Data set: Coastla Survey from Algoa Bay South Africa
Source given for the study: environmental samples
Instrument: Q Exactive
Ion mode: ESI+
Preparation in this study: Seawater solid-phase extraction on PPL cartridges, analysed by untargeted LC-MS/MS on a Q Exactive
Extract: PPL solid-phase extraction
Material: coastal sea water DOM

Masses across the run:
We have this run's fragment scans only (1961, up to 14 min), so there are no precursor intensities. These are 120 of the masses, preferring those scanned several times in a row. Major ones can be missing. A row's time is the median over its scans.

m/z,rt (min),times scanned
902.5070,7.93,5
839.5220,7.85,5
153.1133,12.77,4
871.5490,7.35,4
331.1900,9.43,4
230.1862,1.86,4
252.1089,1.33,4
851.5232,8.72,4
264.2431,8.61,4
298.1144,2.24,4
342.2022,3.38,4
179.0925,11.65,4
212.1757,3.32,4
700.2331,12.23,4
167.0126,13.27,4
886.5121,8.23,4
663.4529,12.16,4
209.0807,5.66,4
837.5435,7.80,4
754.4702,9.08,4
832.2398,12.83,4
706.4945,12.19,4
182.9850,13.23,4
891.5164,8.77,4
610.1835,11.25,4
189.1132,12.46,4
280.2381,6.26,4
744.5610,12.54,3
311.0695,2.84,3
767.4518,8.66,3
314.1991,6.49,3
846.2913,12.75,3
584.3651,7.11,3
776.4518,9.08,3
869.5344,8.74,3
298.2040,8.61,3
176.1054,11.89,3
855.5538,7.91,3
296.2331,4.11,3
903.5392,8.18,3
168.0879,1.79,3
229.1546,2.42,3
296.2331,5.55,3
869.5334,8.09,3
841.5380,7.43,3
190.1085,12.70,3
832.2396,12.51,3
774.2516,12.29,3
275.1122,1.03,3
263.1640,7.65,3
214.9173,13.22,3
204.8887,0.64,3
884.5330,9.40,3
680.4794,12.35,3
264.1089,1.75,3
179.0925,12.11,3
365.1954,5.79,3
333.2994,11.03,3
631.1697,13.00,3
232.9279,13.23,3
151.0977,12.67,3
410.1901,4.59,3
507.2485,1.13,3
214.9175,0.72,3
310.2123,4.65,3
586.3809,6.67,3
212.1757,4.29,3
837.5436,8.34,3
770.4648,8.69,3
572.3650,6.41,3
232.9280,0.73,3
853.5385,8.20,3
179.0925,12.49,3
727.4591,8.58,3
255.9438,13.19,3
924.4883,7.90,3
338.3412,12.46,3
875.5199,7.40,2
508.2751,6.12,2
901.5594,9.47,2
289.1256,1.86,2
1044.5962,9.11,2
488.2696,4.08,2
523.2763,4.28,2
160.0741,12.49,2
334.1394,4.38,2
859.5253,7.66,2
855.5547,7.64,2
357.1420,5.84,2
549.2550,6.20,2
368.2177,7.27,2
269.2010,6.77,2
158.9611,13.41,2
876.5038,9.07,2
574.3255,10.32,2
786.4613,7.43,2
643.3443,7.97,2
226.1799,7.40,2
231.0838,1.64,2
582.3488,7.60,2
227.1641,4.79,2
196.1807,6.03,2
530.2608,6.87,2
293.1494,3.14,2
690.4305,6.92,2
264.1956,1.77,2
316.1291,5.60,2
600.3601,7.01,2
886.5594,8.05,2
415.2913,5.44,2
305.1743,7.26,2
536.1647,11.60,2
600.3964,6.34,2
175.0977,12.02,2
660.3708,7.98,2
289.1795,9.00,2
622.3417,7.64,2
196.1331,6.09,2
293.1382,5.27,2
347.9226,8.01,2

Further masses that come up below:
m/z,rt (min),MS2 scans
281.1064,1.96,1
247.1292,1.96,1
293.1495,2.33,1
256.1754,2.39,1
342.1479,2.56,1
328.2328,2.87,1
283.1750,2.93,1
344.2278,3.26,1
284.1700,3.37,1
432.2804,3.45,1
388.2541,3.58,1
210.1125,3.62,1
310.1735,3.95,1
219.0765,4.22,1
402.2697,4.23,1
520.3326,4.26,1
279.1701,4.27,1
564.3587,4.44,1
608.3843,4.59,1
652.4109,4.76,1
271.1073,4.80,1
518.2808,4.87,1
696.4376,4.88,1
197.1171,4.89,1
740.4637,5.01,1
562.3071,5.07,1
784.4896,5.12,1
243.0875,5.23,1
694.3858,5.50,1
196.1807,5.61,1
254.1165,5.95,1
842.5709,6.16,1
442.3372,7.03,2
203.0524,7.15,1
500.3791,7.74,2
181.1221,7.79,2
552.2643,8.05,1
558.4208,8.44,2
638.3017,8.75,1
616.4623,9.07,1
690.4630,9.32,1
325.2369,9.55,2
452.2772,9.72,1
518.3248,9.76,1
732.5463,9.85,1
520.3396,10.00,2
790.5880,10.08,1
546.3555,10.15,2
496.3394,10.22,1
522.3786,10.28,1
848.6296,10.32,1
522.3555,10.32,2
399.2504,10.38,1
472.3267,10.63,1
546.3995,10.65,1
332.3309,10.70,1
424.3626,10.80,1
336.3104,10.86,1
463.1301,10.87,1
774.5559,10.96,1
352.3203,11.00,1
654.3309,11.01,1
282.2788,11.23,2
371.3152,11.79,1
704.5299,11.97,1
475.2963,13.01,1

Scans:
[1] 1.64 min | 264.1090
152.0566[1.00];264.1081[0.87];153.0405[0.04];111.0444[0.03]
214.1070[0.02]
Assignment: Formula C11H13N5O3, ion [M+H]+. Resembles Filociclovir (Nc1nc(=O)c2ncn(C=C3CC3(CO)CO)c2[nH]1) but not peak for peak; possibly an isomer.
Fragment ions:
- 152.0566 C5H6N5O+
- 153.0405 C5H5N4O2+
- 264.1081 C11H14N5O3+ precursor

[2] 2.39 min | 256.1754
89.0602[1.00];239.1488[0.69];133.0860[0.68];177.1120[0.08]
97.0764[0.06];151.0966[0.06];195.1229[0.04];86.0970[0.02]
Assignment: Best structure, with high confidence: pentaethylene glycol, OCCOCCOCCOCCOCCO (C10H22O6, [M+NH4]+). Estimated probability 0.91. Class: Organooxygen compounds.
Fragment ions:
- 89.0602 C4H9O2+
- 133.0860 C6H13O3+
- 151.0966 C6H15O4+
- 177.1120 C8H17O4+
- 239.1488 C10H23O6+ (NH3 lost)
Candidates for C10H22O6 [M+NH4]+, with the chance of each:
- pentaethylene glycol, OCCOCCOCCOCCOCCO 0.91
- something else 0.09

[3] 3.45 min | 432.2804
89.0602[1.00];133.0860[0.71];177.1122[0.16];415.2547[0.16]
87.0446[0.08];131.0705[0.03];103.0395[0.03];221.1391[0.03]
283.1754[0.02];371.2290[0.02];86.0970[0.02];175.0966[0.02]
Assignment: [M+NH4]+ of C18H38O10, probably Nonaethylene glycol, OCCOCCOCCOCCOCCOCCOCCOCCOCCO. Estimated probability 0.88. Class: Organooxygen compounds.
Fragment ions:
- 87.0446 C4H7O2+
- 89.0602 C4H9O2+
- 133.0860 C6H13O3+
- 177.1122 C8H17O4+
- 415.2547 C18H39O10+ (NH3 lost)
Candidates for C18H38O10 [M+NH4]+, with the chance of each:
- Nonaethylene glycol, OCCOCCOCCOCCOCCOCCOCCOCCOCCO 0.88
- something else 0.12

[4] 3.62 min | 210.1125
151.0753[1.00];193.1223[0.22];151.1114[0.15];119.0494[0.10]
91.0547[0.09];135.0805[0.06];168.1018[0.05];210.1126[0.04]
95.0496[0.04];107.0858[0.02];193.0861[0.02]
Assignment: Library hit: COc1cc(CCNC(C)=O)ccc1O; C11H15NO3; [M+H]+.
Fragment ions:
- 91.0547 C7H7+ benzyl/tropylium
- 95.0496 C6H7O+
- 107.0858 C8H11+
- 119.0494 C8H7O+ (C3H9NO2 lost)
- 135.0805 C9H11O+ (C2H5NO2 lost)
- 151.0753 C9H11O2+ (C2H5NO lost)
- 151.1114 C10H15O+ (CHNO2 lost)
- 168.1018 C9H14NO2+ (C2H2O lost)
- 193.0861 C11H13O3+ (NH3 lost)
- 210.1126 C11H16NO3+ precursor

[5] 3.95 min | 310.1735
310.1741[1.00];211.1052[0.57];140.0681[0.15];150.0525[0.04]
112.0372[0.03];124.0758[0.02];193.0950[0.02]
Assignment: Tentatively Ala-Val-Val, CC(N)C(=O)NC(C(=O)NC(C(=O)O)C(C)C)C(C)C or a related isomer (C13H25N3O4, [M+Na]+). Estimated probability 0.57. Class: Polypeptides.
Fragment ions:
- 112.0372 C3H7NNaO2+
- 140.0681 C5H11NNaO2+
- 150.0525 C6H9NNaO2+
- 211.1052 C8H16N2NaO3+ (C5H9NO lost)
- 310.1741 C13H25N3NaO4+ precursor

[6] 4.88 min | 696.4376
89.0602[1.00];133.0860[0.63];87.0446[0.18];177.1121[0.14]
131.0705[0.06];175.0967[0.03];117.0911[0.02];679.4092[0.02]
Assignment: [M+NH4]+ of C30H62O16, probably HO-PEG15-OH, OCCOCCOCCOCCOCCOCCOCCOCCOCCOCCOCCOCCOCCOCCOCCO. Estimated probability 0.89. Class: Organooxygen compounds.
Fragment ions:
- 87.0446 C4H7O2+
- 89.0602 C4H9O2+
- 131.0705 C6H11O3+
- 133.0860 C6H13O3+
- 177.1121 C8H17O4+
Candidates for C30H62O16 [M+NH4]+, with the chance of each:
- HO-PEG15-OH, OCCOCCOCCOCCOCCOCCOCCOCCOCCOCCOCCOCCOCCOCCOCCO 0.89
- something else 0.11

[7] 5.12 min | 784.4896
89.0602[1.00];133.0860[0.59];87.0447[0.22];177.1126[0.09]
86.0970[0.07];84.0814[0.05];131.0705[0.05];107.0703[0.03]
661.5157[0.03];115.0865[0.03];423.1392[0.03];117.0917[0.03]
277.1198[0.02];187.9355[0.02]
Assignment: [M+NH4]+ of C34H70O18, probably HO-PEG17-OH, OCCOCCOCCOCCOCCOCCOCCOCCOCCOCCOCCOCCOCCOCCOCCOCCOCCO. Estimated probability 0.87. Class: Organooxygen compounds.
Fragment ions:
- 87.0447 C4H7O2+
- 89.0602 C4H9O2+
- 131.0705 C6H11O3+
- 133.0860 C6H13O3+
- 177.1126 C8H17O4+
Candidates for C34H70O18 [M+NH4]+, with the chance of each:
- HO-PEG17-OH, OCCOCCOCCOCCOCCOCCOCCOCCOCCOCCOCCOCCOCCOCCOCCOCCOCCO 0.87
- something else 0.13

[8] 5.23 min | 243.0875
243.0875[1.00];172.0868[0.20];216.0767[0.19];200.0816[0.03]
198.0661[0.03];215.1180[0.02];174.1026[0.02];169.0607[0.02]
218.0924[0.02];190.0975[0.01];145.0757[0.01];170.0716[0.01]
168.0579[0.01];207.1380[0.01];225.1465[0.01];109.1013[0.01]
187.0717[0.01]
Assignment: Neutral formula C12H10N4O2 ([M+H]+); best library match lumichrome, SMILES Cc1cc2nc3nc(O)nc(O)c3nc2cc1C. (Organoheterocyclic compounds > Pteridines and derivatives).
Fragment ions:
- 172.0868 C10H10N3+ (C2HNO2 lost)
- 198.0661 C11H8N3O+ (CH3NO lost)
- 200.0816 C11H10N3O+ (HNCO lost)
- 216.0767 C11H10N3O2+ (HCN lost)
- 243.0875 C12H11N4O2+ precursor

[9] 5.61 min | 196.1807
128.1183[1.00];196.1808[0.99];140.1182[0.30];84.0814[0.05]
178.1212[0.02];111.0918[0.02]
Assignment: [M+H]+ of C11H21N3, probably Pterogynidine, CC(C)=CCNC(=N)NCC=C(C)C. Estimated probability 0.71.
Fragment ions:
- 84.0814 C5H10N+
- 128.1183 C6H14N3+ (C5H8 lost)
- 140.1182 C7H14N3+ (C4H8 lost)
- 196.1808 C11H22N3+ precursor
Candidates for C11H21N3 [M+H]+, with the chance of each:
- Pterogynidine, CC(C)=CCNC(=N)NCC=C(C)C 0.71
- something else 0.29

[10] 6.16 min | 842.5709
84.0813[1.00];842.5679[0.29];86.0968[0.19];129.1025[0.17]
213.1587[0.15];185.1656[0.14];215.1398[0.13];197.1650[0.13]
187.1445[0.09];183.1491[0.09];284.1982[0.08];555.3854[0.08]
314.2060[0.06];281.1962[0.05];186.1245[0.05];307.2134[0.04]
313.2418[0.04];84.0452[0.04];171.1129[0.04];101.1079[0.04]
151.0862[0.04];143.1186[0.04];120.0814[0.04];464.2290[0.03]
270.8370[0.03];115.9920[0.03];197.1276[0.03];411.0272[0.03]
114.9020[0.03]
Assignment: Tentatively CCC(C)C(NC(=O)C(C)NC(=O)C(N)C(C)C)C(=O)NC(C(=O)NC(C(=O)NC(CC(C)C)C(=O)NC(C(=O)NC(CCCCN)C(=O)O)C(C)C)C(C)C)C(C)O or a related isomer (C40H75N9O10, [M+H]+). Estimated probability 0.52. Class: Carboxylic acids and derivatives.
Fragment ions:
- 84.0452 C4H6NO+
- 84.0813 C5H10N+
- 86.0968 C5H12N+
- 101.1079 C5H13N2+
- 129.1025 C6H13N2O+
- 171.1129 C8H15N2O2+
- 183.1491 C10H19N2O+
- 185.1656 C10H21N2O+
- 186.1245 C8H16N3O2+
- 187.1445 C9H19N2O2+
- 197.1650 C11H21N2O+
- 215.1398 C10H19N2O3+
- 281.1962 C13H29O6+
- 284.1982 C14H26N3O3+
- 314.2060 C11H24N9O2+
- 842.5679 C40H76N9O10+ precursor

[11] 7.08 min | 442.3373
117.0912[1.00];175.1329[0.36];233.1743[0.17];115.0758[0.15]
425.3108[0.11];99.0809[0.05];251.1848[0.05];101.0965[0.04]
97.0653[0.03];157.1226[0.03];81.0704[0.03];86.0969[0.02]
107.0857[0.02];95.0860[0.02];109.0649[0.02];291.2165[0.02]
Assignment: Likely PPG (7), CC(O)COC(C)COC(C)COC(C)COC(C)COC(C)COC(C)CO or a close isomer (C21H44O8, [M+NH4]+). Estimated probability 0.79. Class: Organooxygen compounds.
Fragment ions:
- 99.0809 C6H11O+
- 115.0758 C6H11O2+
- 117.0912 C6H13O2+
- 175.1329 C9H19O3+
- 233.1743 C12H25O4+
- 425.3108 C21H45O8+ (NH3 lost)
Candidates for C21H44O8 [M+NH4]+, with the chance of each:
- PPG (7), CC(O)COC(C)COC(C)COC(C)COC(C)COC(C)COC(C)CO 0.43
- OCCCOCCCOCCCOCCCOCCCOCCCOCCCO 0.10
- CC(O)COCC(C)OCC(C)OCC(C)OCC(C)OCC(C)OCC(C)O 0.07
- something else 0.40

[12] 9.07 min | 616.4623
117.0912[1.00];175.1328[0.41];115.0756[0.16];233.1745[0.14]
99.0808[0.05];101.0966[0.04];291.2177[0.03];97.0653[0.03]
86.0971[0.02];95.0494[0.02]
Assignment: PPG (10), CC(O)COC(C)COC(C)COC(C)COC(C)COC(C)COC(C)COC(C)COC(C)COC(C)CO or a close isomer (C30H62O11, [M+NH4]+). Estimated probability 0.94. Class: Organooxygen compounds.
Fragment ions:
- 99.0808 C6H11O+
- 101.0966 C6H13O+
- 115.0756 C6H11O2+
- 117.0912 C6H13O2+
- 175.1328 C9H19O3+
- 233.1745 C12H25O4+
Candidates for C30H62O11 [M+NH4]+, with the chance of each:
- PPG (10), CC(O)COC(C)COC(C)COC(C)COC(C)COC(C)COC(C)COC(C)COC(C)COC(C)CO 0.48
- CC(O)COC(C)COC(C)COC(C)COC(C)COCC(C)OCC(C)OCC(C)OCC(C)OCC(C)O 0.10
- something else 0.42

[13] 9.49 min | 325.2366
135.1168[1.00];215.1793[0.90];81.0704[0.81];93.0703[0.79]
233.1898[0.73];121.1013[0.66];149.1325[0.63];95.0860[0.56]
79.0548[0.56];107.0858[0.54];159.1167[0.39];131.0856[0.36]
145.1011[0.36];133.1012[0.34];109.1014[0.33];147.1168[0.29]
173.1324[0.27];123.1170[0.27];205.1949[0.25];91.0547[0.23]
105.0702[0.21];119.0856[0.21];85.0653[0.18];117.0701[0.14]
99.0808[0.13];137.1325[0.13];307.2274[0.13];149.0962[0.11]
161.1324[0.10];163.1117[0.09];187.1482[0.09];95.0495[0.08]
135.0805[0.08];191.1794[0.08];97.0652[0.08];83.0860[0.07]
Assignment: Probably MG 16:3, C19H32O4, as [M+H]+. Estimated probability 0.88.
Fragment ions:
- 79.0548 C6H7+
- 81.0704 C6H9+
- 83.0860 C6H11+
- 85.0653 C5H9O+
- 91.0547 C7H7+
- 93.0703 C7H9+
- 95.0495 C6H7O+
- 95.0860 C7H11+
- 97.0652 C6H9O+
- 99.0808 C6H11O+
- 105.0702 C8H9+
- 107.0858 C8H11+
- 109.1014 C8H13+
- 117.0701 C9H9+
- 119.0856 C9H11+
- 121.1013 C9H13+
- 123.1170 C9H15+
- 131.0856 C10H11+
- 133.1012 C10H13+
- 135.0805 C9H11O+
- 135.1168 C10H15+
- 137.1325 C10H17+
- 145.1011 C11H13+
- 147.1168 C11H15+
- 149.0962 C10H13O+
- 149.1325 C11H17+
- 159.1167 C12H15+
- 161.1324 C12H17+
- 163.1117 C11H15O+
- 173.1324 C13H17+
- 191.1794 C14H23+
- 205.1949 C15H25+
- 215.1793 C16H23+
- 233.1898 C16H25O+ (C3H8O3 lost)
- 307.2274 C19H31O3+ (H2O lost)

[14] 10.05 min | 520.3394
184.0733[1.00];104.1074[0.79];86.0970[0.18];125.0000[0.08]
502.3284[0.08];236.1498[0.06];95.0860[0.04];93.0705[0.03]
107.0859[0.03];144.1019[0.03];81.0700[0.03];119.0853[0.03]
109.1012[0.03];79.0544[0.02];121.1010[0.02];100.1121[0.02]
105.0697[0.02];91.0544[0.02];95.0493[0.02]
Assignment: Lipid: LPC 18:2 (C26H50NO7P, [M+H]+).
Fragment ions:
- 86.0970 C5H12N+
- 104.1074 C5H14NO+
- 125.0000 C2H6O4P+
- 184.0733 C5H15NO4P+

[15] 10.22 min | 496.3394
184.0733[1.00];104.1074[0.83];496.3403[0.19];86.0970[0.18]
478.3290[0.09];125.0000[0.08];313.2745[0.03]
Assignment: lysophosphatidylcholine; LPC 16:0; C24H50NO7P; [M+H]+.
Fragment ions:
- 86.0970 C5H12N+
- 104.1074 C5H14NO+
- 125.0000 C2H6O4P+
- 184.0733 C5H15NO4P+
- 478.3290 C24H49NO6P+ (H2O lost)
- 496.3403 C24H51NO7P+ precursor

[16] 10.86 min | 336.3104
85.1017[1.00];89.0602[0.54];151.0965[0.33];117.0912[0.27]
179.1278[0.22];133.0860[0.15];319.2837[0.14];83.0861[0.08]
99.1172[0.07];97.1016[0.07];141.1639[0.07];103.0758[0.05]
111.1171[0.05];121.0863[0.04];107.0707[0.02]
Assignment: Tentatively Triethylene Glycol Monododecyl Ether, CCCCCCCCCCCCOCCOCCOCCO or a related isomer (C18H38O4, [M+NH4]+). Estimated probability 0.68.
Fragment ions:
- 83.0861 C6H11+
- 85.1017 C6H13+
- 97.1016 C7H13+
- 99.1172 C7H15+
- 103.0758 C5H11O2+
- 111.1171 C8H15+
- 117.0912 C6H13O2+
- 141.1639 C10H21+
- 151.0965 C6H15O4+
- 179.1278 C8H19O4+

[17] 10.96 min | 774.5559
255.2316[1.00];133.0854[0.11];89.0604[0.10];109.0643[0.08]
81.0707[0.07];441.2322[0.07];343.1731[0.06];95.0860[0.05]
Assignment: Tentatively CCCCCCCCCCCCCC(=O)OCCOCCOCCOCCOCCOCCOCCOCCOCCOCCOCCOCCO or a related isomer (C38H76O14, [M+NH4]+). Estimated probability 0.69.
Fragment ions:
- 81.0707 C6H9+
- 89.0604 C4H9O2+
- 95.0860 C7H11+
- 109.0643 C7H9O+
- 133.0854 C6H13O3+
- 255.2316 C16H31O2+

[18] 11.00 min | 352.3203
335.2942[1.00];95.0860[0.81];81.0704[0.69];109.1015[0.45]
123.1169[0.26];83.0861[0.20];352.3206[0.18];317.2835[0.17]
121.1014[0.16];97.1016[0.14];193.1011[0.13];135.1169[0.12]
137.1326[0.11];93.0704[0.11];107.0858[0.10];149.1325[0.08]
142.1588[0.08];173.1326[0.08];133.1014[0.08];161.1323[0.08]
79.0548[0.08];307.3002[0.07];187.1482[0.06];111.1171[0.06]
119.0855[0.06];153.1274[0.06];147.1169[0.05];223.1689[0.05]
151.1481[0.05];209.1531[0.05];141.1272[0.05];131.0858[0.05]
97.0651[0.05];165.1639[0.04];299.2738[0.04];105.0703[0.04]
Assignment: Tentatively the lipid FA 22:3 (C22H38O2, [M+NH4]+). Estimated probability 0.55.
Fragment ions:
- 79.0548 C6H7+
- 81.0704 C6H9+
- 83.0861 C6H11+
- 93.0704 C7H9+
- 95.0860 C7H11+
- 97.0651 C6H9O+
- 97.1016 C7H13+
- 105.0703 C8H9+
- 107.0858 C8H11+
- 109.1015 C8H13+
- 111.1171 C8H15+
- 119.0855 C9H11+
- 121.1014 C9H13+
- 123.1169 C9H15+
- 131.0858 C10H11+
- 133.1014 C10H13+
- 135.1169 C10H15+
- 137.1326 C10H17+
- 141.1272 C9H17O+
- 147.1169 C11H15+
- 149.1325 C11H17+
- 151.1481 C11H19+
- 153.1274 C10H17O+
- 161.1323 C12H17+
- 165.1639 C12H21+
- 173.1326 C13H17+
- 187.1482 C14H19+
- 223.1689 C14H23O2+
- 299.2738 C22H35+ (2 H2O + NH3 lost)
- 307.3002 C21H39O+ (CH3NO lost)
- 317.2835 C22H37O+ (H2O + NH3 lost)
- 335.2942 C22H39O2+ (NH3 lost)
- 352.3206 C22H42NO2+ precursor

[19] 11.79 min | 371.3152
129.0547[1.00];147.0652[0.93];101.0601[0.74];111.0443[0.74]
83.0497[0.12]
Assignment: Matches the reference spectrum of Di(2-ethylhexyl) adipate. Formula C22H42O4, ion [M+H]+, structure C(CC)CC(CC)COC(=O)CCCCC(=O)OCC(CC)CCCC. (Lipids and lipid-like molecules / Fatty Acyls).
Fragment ions:
- 83.0497 C5H7O+
- 101.0601 C5H9O2+
- 111.0443 C6H7O2+
- 129.0547 C6H9O3+
- 147.0652 C6H11O4+

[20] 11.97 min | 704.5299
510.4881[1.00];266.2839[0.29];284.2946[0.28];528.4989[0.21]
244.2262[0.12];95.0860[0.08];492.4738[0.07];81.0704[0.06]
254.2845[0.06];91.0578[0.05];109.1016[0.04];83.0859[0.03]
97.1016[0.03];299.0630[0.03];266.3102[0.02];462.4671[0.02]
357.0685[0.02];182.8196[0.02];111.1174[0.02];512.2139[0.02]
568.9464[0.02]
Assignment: Tentatively Alpha-Galactouronosylceramide II, CCCCCCCCCCCCCCCC(O)C(COC1OC(C(=O)O)C(O)C(O)C1O)NC(=O)C(O)CCCCCCCCCCCC or a related isomer (C38H73NO10, [M+H]+). Estimated probability 0.68. Class: Sphingolipids.
Fragment ions:
- 81.0704 C6H9+
- 95.0860 C7H11+
- 254.2845 C17H36N+
- 266.2839 C18H36N+
- 284.2946 C18H38NO+
- 510.4881 C32H64NO3+
- 528.4989 C32H66NO4+

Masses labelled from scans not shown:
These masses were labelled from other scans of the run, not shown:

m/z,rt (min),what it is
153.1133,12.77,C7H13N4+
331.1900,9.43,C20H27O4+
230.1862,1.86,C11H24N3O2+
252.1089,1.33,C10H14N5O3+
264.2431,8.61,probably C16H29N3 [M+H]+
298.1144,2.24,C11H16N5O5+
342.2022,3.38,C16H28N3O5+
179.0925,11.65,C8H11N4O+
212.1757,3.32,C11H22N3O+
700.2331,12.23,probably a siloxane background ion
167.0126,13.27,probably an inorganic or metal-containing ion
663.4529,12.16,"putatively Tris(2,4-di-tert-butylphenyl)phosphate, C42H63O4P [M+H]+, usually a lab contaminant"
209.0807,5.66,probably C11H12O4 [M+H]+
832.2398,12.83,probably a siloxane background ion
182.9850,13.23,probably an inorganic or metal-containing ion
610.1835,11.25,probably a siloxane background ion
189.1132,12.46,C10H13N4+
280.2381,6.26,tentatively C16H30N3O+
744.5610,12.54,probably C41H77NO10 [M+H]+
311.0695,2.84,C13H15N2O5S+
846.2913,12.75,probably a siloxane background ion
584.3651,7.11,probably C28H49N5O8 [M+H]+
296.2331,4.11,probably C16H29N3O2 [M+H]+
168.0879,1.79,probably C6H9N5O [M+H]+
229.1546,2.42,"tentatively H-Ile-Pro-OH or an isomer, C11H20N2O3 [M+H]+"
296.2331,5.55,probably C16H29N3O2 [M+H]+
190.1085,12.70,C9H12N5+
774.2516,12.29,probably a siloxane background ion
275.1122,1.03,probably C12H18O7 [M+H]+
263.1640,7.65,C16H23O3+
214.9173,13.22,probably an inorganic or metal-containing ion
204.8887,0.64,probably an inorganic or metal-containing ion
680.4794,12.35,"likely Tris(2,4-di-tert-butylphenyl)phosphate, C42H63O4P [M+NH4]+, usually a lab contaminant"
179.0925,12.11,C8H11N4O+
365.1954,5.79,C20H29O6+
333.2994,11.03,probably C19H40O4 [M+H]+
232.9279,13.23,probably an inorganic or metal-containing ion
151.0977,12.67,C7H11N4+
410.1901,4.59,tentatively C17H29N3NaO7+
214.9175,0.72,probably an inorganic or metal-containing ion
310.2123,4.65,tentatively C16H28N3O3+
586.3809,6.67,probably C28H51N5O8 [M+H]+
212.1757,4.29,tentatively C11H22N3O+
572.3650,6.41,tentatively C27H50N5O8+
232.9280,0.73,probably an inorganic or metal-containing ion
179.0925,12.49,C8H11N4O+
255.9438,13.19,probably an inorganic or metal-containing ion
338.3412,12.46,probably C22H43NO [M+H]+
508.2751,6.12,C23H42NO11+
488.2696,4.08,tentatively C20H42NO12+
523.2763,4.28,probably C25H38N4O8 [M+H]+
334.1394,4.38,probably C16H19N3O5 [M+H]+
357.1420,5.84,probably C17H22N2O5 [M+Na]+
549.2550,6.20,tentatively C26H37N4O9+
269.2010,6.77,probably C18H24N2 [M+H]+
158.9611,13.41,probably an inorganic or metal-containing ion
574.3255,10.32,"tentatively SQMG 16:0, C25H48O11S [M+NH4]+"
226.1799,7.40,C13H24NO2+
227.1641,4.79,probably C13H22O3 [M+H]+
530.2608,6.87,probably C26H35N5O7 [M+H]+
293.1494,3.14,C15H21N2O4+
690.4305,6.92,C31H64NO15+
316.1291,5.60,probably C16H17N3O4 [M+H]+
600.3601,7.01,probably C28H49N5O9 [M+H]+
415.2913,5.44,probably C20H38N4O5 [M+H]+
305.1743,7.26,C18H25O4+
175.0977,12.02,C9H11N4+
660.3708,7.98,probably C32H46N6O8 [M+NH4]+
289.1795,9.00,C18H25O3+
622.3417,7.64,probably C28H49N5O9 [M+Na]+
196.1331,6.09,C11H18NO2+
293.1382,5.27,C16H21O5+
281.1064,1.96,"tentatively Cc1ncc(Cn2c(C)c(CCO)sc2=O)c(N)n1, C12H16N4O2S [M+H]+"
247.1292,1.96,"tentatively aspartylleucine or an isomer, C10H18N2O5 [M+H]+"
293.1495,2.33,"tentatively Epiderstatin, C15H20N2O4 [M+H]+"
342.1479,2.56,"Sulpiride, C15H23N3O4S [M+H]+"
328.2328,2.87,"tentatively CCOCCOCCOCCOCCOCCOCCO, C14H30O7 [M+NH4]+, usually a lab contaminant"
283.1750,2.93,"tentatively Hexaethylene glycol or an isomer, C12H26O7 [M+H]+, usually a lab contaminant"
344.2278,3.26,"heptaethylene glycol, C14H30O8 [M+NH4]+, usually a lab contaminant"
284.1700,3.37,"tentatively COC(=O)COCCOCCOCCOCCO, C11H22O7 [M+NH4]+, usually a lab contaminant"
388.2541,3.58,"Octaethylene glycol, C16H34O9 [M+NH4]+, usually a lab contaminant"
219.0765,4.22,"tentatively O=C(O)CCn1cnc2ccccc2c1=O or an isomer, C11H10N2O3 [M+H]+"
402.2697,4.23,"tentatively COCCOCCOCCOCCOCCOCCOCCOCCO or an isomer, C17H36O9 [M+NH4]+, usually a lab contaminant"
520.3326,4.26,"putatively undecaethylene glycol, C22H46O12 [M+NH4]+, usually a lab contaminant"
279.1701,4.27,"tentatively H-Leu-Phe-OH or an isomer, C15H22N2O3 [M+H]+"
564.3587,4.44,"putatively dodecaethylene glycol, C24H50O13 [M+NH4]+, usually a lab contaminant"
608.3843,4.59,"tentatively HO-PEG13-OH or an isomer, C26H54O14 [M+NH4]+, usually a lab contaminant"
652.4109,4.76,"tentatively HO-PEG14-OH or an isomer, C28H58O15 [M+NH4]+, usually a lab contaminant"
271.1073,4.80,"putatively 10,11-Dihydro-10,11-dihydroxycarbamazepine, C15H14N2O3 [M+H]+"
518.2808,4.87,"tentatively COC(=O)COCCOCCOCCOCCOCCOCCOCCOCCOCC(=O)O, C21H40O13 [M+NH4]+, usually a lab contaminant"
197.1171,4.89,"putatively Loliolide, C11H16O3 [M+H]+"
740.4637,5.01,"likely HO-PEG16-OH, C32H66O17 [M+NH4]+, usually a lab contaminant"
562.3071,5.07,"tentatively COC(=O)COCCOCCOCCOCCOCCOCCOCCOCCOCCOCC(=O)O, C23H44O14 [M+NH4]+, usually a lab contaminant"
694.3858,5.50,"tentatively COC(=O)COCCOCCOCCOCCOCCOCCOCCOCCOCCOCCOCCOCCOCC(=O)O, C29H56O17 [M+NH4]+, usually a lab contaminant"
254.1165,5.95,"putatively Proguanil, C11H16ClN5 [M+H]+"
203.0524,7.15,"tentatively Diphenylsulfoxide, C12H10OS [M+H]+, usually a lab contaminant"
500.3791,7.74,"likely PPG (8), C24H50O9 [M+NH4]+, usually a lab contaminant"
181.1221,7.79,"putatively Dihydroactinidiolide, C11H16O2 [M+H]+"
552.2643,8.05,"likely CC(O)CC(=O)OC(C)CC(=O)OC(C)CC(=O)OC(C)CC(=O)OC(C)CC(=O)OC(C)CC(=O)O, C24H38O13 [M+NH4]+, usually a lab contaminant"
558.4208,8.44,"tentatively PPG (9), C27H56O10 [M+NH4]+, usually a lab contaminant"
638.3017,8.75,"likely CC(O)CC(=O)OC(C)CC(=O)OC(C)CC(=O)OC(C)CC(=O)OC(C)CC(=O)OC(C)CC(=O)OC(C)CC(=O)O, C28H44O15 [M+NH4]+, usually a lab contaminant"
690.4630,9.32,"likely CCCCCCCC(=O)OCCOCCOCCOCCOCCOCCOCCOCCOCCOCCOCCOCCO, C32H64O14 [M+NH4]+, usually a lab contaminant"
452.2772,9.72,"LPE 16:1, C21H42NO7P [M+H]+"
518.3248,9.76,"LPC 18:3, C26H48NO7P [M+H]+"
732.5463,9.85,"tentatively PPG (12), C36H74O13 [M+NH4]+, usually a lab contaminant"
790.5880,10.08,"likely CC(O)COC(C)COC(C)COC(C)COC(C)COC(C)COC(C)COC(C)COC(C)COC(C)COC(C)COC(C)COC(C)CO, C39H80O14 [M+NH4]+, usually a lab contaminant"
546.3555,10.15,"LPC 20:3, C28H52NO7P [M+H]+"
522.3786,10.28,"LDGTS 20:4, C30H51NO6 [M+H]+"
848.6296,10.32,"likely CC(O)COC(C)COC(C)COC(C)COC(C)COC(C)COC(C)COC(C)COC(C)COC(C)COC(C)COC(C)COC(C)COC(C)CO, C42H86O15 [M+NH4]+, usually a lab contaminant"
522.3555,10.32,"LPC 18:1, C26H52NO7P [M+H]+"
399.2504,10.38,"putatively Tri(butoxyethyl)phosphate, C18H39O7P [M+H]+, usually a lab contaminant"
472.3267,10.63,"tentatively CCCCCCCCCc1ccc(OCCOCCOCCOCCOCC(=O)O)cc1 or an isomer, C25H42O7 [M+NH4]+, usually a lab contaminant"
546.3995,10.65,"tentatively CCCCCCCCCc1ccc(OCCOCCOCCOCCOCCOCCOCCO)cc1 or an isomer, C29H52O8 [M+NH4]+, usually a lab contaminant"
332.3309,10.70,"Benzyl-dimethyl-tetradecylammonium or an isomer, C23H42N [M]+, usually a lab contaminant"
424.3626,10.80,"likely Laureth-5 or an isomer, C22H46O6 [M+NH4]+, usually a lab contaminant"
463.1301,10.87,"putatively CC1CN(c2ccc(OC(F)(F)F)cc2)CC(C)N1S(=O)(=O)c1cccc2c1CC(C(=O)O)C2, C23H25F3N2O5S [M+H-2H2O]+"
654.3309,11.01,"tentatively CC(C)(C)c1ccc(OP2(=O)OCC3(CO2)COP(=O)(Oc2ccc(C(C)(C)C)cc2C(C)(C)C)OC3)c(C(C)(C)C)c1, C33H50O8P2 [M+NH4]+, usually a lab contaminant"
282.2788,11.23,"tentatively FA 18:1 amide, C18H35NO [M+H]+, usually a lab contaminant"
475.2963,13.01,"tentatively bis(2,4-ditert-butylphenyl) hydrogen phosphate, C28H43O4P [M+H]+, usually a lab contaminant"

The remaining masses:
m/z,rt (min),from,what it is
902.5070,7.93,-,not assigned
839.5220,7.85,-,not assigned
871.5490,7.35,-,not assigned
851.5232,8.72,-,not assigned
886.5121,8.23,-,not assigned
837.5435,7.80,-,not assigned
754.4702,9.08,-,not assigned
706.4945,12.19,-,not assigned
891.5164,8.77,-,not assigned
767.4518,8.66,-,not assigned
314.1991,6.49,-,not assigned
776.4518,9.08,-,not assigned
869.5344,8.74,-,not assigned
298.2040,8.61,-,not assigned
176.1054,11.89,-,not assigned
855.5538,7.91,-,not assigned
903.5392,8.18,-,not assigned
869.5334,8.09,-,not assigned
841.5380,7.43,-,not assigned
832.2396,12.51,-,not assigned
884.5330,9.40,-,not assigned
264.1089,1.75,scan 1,"tentatively Filociclovir or an isomer, C11H13N5O3 [M+H]+"
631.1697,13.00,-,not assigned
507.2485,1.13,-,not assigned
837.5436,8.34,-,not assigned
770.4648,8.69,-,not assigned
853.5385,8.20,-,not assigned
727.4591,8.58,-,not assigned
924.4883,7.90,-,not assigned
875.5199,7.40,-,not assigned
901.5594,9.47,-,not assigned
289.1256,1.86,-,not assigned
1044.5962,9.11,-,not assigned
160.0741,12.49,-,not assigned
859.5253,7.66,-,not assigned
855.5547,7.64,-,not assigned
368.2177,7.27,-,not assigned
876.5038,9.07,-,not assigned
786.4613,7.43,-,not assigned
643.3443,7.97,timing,probably [M+H]+ of the molecule that gives 660.3708 (C32H46N6O8)
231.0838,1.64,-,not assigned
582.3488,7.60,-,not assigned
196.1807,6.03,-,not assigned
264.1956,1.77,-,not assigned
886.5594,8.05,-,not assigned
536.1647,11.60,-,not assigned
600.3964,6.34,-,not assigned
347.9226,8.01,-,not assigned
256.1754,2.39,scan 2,"pentaethylene glycol, C10H22O6 [M+NH4]+, usually a lab contaminant"
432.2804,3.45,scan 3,"likely Nonaethylene glycol, C18H38O10 [M+NH4]+, usually a lab contaminant"
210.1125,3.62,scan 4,"putatively COc1cc(CCNC(C)=O)ccc1O, C11H15NO3 [M+H]+"
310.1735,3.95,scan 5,"tentatively Ala-Val-Val or an isomer, C13H25N3O4 [M+Na]+"
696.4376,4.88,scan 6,"likely HO-PEG15-OH, C30H62O16 [M+NH4]+, usually a lab contaminant"
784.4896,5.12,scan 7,"likely HO-PEG17-OH, C34H70O18 [M+NH4]+, usually a lab contaminant"
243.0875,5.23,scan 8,"putatively lumichrome, C12H10N4O2 [M+H]+"
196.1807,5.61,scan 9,"likely Pterogynidine, C11H21N3 [M+H]+"
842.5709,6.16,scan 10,"tentatively CCC(C)C(NC(=O)C(C)NC(=O)C(N)C(C)C)C(=O)NC(C(=O)NC(C(=O)NC(CC(C)C)C(=O)NC(C(=O)NC(CCCCN)C(=O)O)C(C)C)C(C)C)C(C)O or an isomer, C40H75N9O10 [M+H]+"
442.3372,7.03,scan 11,"likely PPG (7) or an isomer, C21H44O8 [M+NH4]+, usually a lab contaminant"
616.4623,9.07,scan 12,"PPG (10) or an isomer, C30H62O11 [M+NH4]+, usually a lab contaminant"
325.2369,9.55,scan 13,"likely MG 16:3, C19H32O4 [M+H]+"
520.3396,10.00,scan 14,"LPC 18:2, C26H50NO7P [M+H]+"
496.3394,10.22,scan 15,"LPC 16:0, C24H50NO7P [M+H]+"
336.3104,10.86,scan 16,"tentatively Triethylene Glycol Monododecyl Ether or an isomer, C18H38O4 [M+NH4]+, usually a lab contaminant"
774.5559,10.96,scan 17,"tentatively CCCCCCCCCCCCCC(=O)OCCOCCOCCOCCOCCOCCOCCOCCOCCOCCOCCOCCO or an isomer, C38H76O14 [M+NH4]+, usually a lab contaminant"
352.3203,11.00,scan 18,"tentatively FA 22:3, C22H38O2 [M+NH4]+"
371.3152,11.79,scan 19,"putatively Di(2-ethylhexyl) adipate, C22H42O4 [M+H]+, usually a lab contaminant"
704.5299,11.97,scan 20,"tentatively Alpha-Galactouronosylceramide II or an isomer, C38H73NO10 [M+H]+"

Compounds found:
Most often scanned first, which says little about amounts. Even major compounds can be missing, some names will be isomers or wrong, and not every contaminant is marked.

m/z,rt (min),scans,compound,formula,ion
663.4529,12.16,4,"putatively Tris(2,4-di-tert-butylphenyl)phosphate, usually a lab contaminant",C42H63O4P,[M+H]+
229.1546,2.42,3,tentatively H-Ile-Pro-OH or an isomer,C11H20N2O3,[M+H]+
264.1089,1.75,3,tentatively Filociclovir or an isomer,C11H13N5O3,[M+H]+
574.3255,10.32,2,tentatively SQMG 16:0,C25H48O11S,[M+NH4]+
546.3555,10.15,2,LPC 20:3,C28H52NO7P,[M+H]+
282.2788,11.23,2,"tentatively FA 18:1 amide, usually a lab contaminant",C18H35NO,[M+H]+
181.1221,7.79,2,putatively Dihydroactinidiolide,C11H16O2,[M+H]+
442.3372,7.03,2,"likely PPG (7) or an isomer, usually a lab contaminant",C21H44O8,[M+NH4]+
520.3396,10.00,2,LPC 18:2,C26H50NO7P,[M+H]+
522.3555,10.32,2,LPC 18:1,C26H52NO7P,[M+H]+
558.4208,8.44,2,"tentatively PPG (9), usually a lab contaminant",C27H56O10,[M+NH4]+
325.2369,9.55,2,likely MG 16:3,C19H32O4,[M+H]+
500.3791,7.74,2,"likely PPG (8), usually a lab contaminant",C24H50O9,[M+NH4]+
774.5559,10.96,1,"tentatively CCCCCCCCCCCCCC(=O)OCCOCCOCCOCCOCCOCCOCCOCCOCCOCCOCCOCCO or an isomer, usually a lab contaminant",C38H76O14,[M+NH4]+
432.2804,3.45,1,"likely Nonaethylene glycol, usually a lab contaminant",C18H38O10,[M+NH4]+
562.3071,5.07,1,"tentatively COC(=O)COCCOCCOCCOCCOCCOCCOCCOCCOCCOCC(=O)O, usually a lab contaminant",C23H44O14,[M+NH4]+
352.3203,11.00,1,tentatively FA 22:3,C22H38O2,[M+NH4]+
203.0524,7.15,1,"tentatively Diphenylsulfoxide, usually a lab contaminant",C12H10OS,[M+H]+
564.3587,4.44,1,"putatively dodecaethylene glycol, usually a lab contaminant",C24H50O13,[M+NH4]+
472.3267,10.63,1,"tentatively CCCCCCCCCc1ccc(OCCOCCOCCOCCOCC(=O)O)cc1 or an isomer, usually a lab contaminant",C25H42O7,[M+NH4]+
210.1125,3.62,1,putatively COc1cc(CCNC(C)=O)ccc1O,C11H15NO3,[M+H]+
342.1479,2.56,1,Sulpiride,C15H23N3O4S,[M+H]+
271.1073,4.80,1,"putatively 10,11-Dihydro-10,11-dihydroxycarbamazepine",C15H14N2O3,[M+H]+
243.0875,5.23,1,putatively lumichrome,C12H10N4O2,[M+H]+
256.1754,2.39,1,"pentaethylene glycol, usually a lab contaminant",C10H22O6,[M+NH4]+
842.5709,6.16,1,tentatively CCC(C)C(NC(=O)C(C)NC(=O)C(N)C(C)C)C(=O)NC(C(=O)NC(C(=O)NC(CC(C)C)C(=O)NC(C(=O)NC(CCCCN)C(=O)O)C(C)C)C(C)C)C(C)O or an isomer,C40H75N9O10,[M+H]+
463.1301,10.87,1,putatively CC1CN(c2ccc(OC(F)(F)F)cc2)CC(C)N1S(=O)(=O)c1cccc2c1CC(C(=O)O)C2,C23H25F3N2O5S,[M+H-2H2O]+
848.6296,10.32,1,"likely CC(O)COC(C)COC(C)COC(C)COC(C)COC(C)COC(C)COC(C)COC(C)COC(C)COC(C)COC(C)COC(C)COC(C)CO, usually a lab contaminant",C42H86O15,[M+NH4]+
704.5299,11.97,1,tentatively Alpha-Galactouronosylceramide II or an isomer,C38H73NO10,[M+H]+
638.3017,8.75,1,"likely CC(O)CC(=O)OC(C)CC(=O)OC(C)CC(=O)OC(C)CC(=O)OC(C)CC(=O)OC(C)CC(=O)OC(C)CC(=O)O, usually a lab contaminant",C28H44O15,[M+NH4]+
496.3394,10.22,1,LPC 16:0,C24H50NO7P,[M+H]+
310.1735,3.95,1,tentatively Ala-Val-Val or an isomer,C13H25N3O4,[M+Na]+
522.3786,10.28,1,LDGTS 20:4,C30H51NO6,[M+H]+
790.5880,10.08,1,"likely CC(O)COC(C)COC(C)COC(C)COC(C)COC(C)COC(C)COC(C)COC(C)COC(C)COC(C)COC(C)COC(C)CO, usually a lab contaminant",C39H80O14,[M+NH4]+
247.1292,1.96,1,tentatively aspartylleucine or an isomer,C10H18N2O5,[M+H]+
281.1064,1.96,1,tentatively Cc1ncc(Cn2c(C)c(CCO)sc2=O)c(N)n1,C12H16N4O2S,[M+H]+
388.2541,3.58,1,"Octaethylene glycol, usually a lab contaminant",C16H34O9,[M+NH4]+
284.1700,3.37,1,"tentatively COC(=O)COCCOCCOCCOCCO, usually a lab contaminant",C11H22O7,[M+NH4]+
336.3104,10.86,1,"tentatively Triethylene Glycol Monododecyl Ether or an isomer, usually a lab contaminant",C18H38O4,[M+NH4]+
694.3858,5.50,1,"tentatively COC(=O)COCCOCCOCCOCCOCCOCCOCCOCCOCCOCCOCCOCCOCC(=O)O, usually a lab contaminant",C29H56O17,[M+NH4]+
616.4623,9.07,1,"PPG (10) or an isomer, usually a lab contaminant",C30H62O11,[M+NH4]+
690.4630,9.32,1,"likely CCCCCCCC(=O)OCCOCCOCCOCCOCCOCCOCCOCCOCCOCCOCCOCCO, usually a lab contaminant",C32H64O14,[M+NH4]+
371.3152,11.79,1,"putatively Di(2-ethylhexyl) adipate, usually a lab contaminant",C22H42O4,[M+H]+
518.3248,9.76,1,LPC 18:3,C26H48NO7P,[M+H]+
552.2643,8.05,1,"likely CC(O)CC(=O)OC(C)CC(=O)OC(C)CC(=O)OC(C)CC(=O)OC(C)CC(=O)OC(C)CC(=O)O, usually a lab contaminant",C24H38O13,[M+NH4]+
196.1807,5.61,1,likely Pterogynidine,C11H21N3,[M+H]+
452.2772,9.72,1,LPE 16:1,C21H42NO7P,[M+H]+
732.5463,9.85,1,"tentatively PPG (12), usually a lab contaminant",C36H74O13,[M+NH4]+
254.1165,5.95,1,putatively Proguanil,C11H16ClN5,[M+H]+
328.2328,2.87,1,"tentatively CCOCCOCCOCCOCCOCCOCCO, usually a lab contaminant",C14H30O7,[M+NH4]+
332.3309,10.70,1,"Benzyl-dimethyl-tetradecylammonium or an isomer, usually a lab contaminant",C23H42N,[M]+
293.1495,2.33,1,tentatively Epiderstatin,C15H20N2O4,[M+H]+
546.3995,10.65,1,"tentatively CCCCCCCCCc1ccc(OCCOCCOCCOCCOCCOCCOCCO)cc1 or an isomer, usually a lab contaminant",C29H52O8,[M+NH4]+
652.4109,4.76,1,"tentatively HO-PEG14-OH or an isomer, usually a lab contaminant",C28H58O15,[M+NH4]+
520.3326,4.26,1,"putatively undecaethylene glycol, usually a lab contaminant",C22H46O12,[M+NH4]+
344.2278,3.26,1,"heptaethylene glycol, usually a lab contaminant",C14H30O8,[M+NH4]+
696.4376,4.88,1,"likely HO-PEG15-OH, usually a lab contaminant",C30H62O16,[M+NH4]+
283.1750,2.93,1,"tentatively Hexaethylene glycol or an isomer, usually a lab contaminant",C12H26O7,[M+H]+
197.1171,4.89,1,putatively Loliolide,C11H16O3,[M+H]+
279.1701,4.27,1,tentatively H-Leu-Phe-OH or an isomer,C15H22N2O3,[M+H]+
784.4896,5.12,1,"likely HO-PEG17-OH, usually a lab contaminant",C34H70O18,[M+NH4]+
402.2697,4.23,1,"tentatively COCCOCCOCCOCCOCCOCCOCCOCCO or an isomer, usually a lab contaminant",C17H36O9,[M+NH4]+
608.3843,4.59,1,"tentatively HO-PEG13-OH or an isomer, usually a lab contaminant",C26H54O14,[M+NH4]+
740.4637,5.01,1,"likely HO-PEG16-OH, usually a lab contaminant",C32H66O17,[M+NH4]+
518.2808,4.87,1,"tentatively COC(=O)COCCOCCOCCOCCOCCOCCOCCOCCOCC(=O)O, usually a lab contaminant",C21H40O13,[M+NH4]+
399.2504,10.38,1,"putatively Tri(butoxyethyl)phosphate, usually a lab contaminant",C18H39O7P,[M+H]+
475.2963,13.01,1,"tentatively bis(2,4-ditert-butylphenyl) hydrogen phosphate, usually a lab contaminant",C28H43O4P,[M+H]+
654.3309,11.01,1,"tentatively CC(C)(C)c1ccc(OP2(=O)OCC3(CO2)COP(=O)(Oc2ccc(C(C)(C)C)cc2C(C)(C)C)OC3)c(C(C)(C)C)c1, usually a lab contaminant",C33H50O8P2,[M+NH4]+
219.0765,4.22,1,tentatively O=C(O)CCn1cnc2ccccc2c1=O or an isomer,C11H10N2O3,[M+H]+
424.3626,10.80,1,"likely Laureth-5 or an isomer, usually a lab contaminant",C22H46O6,[M+NH4]+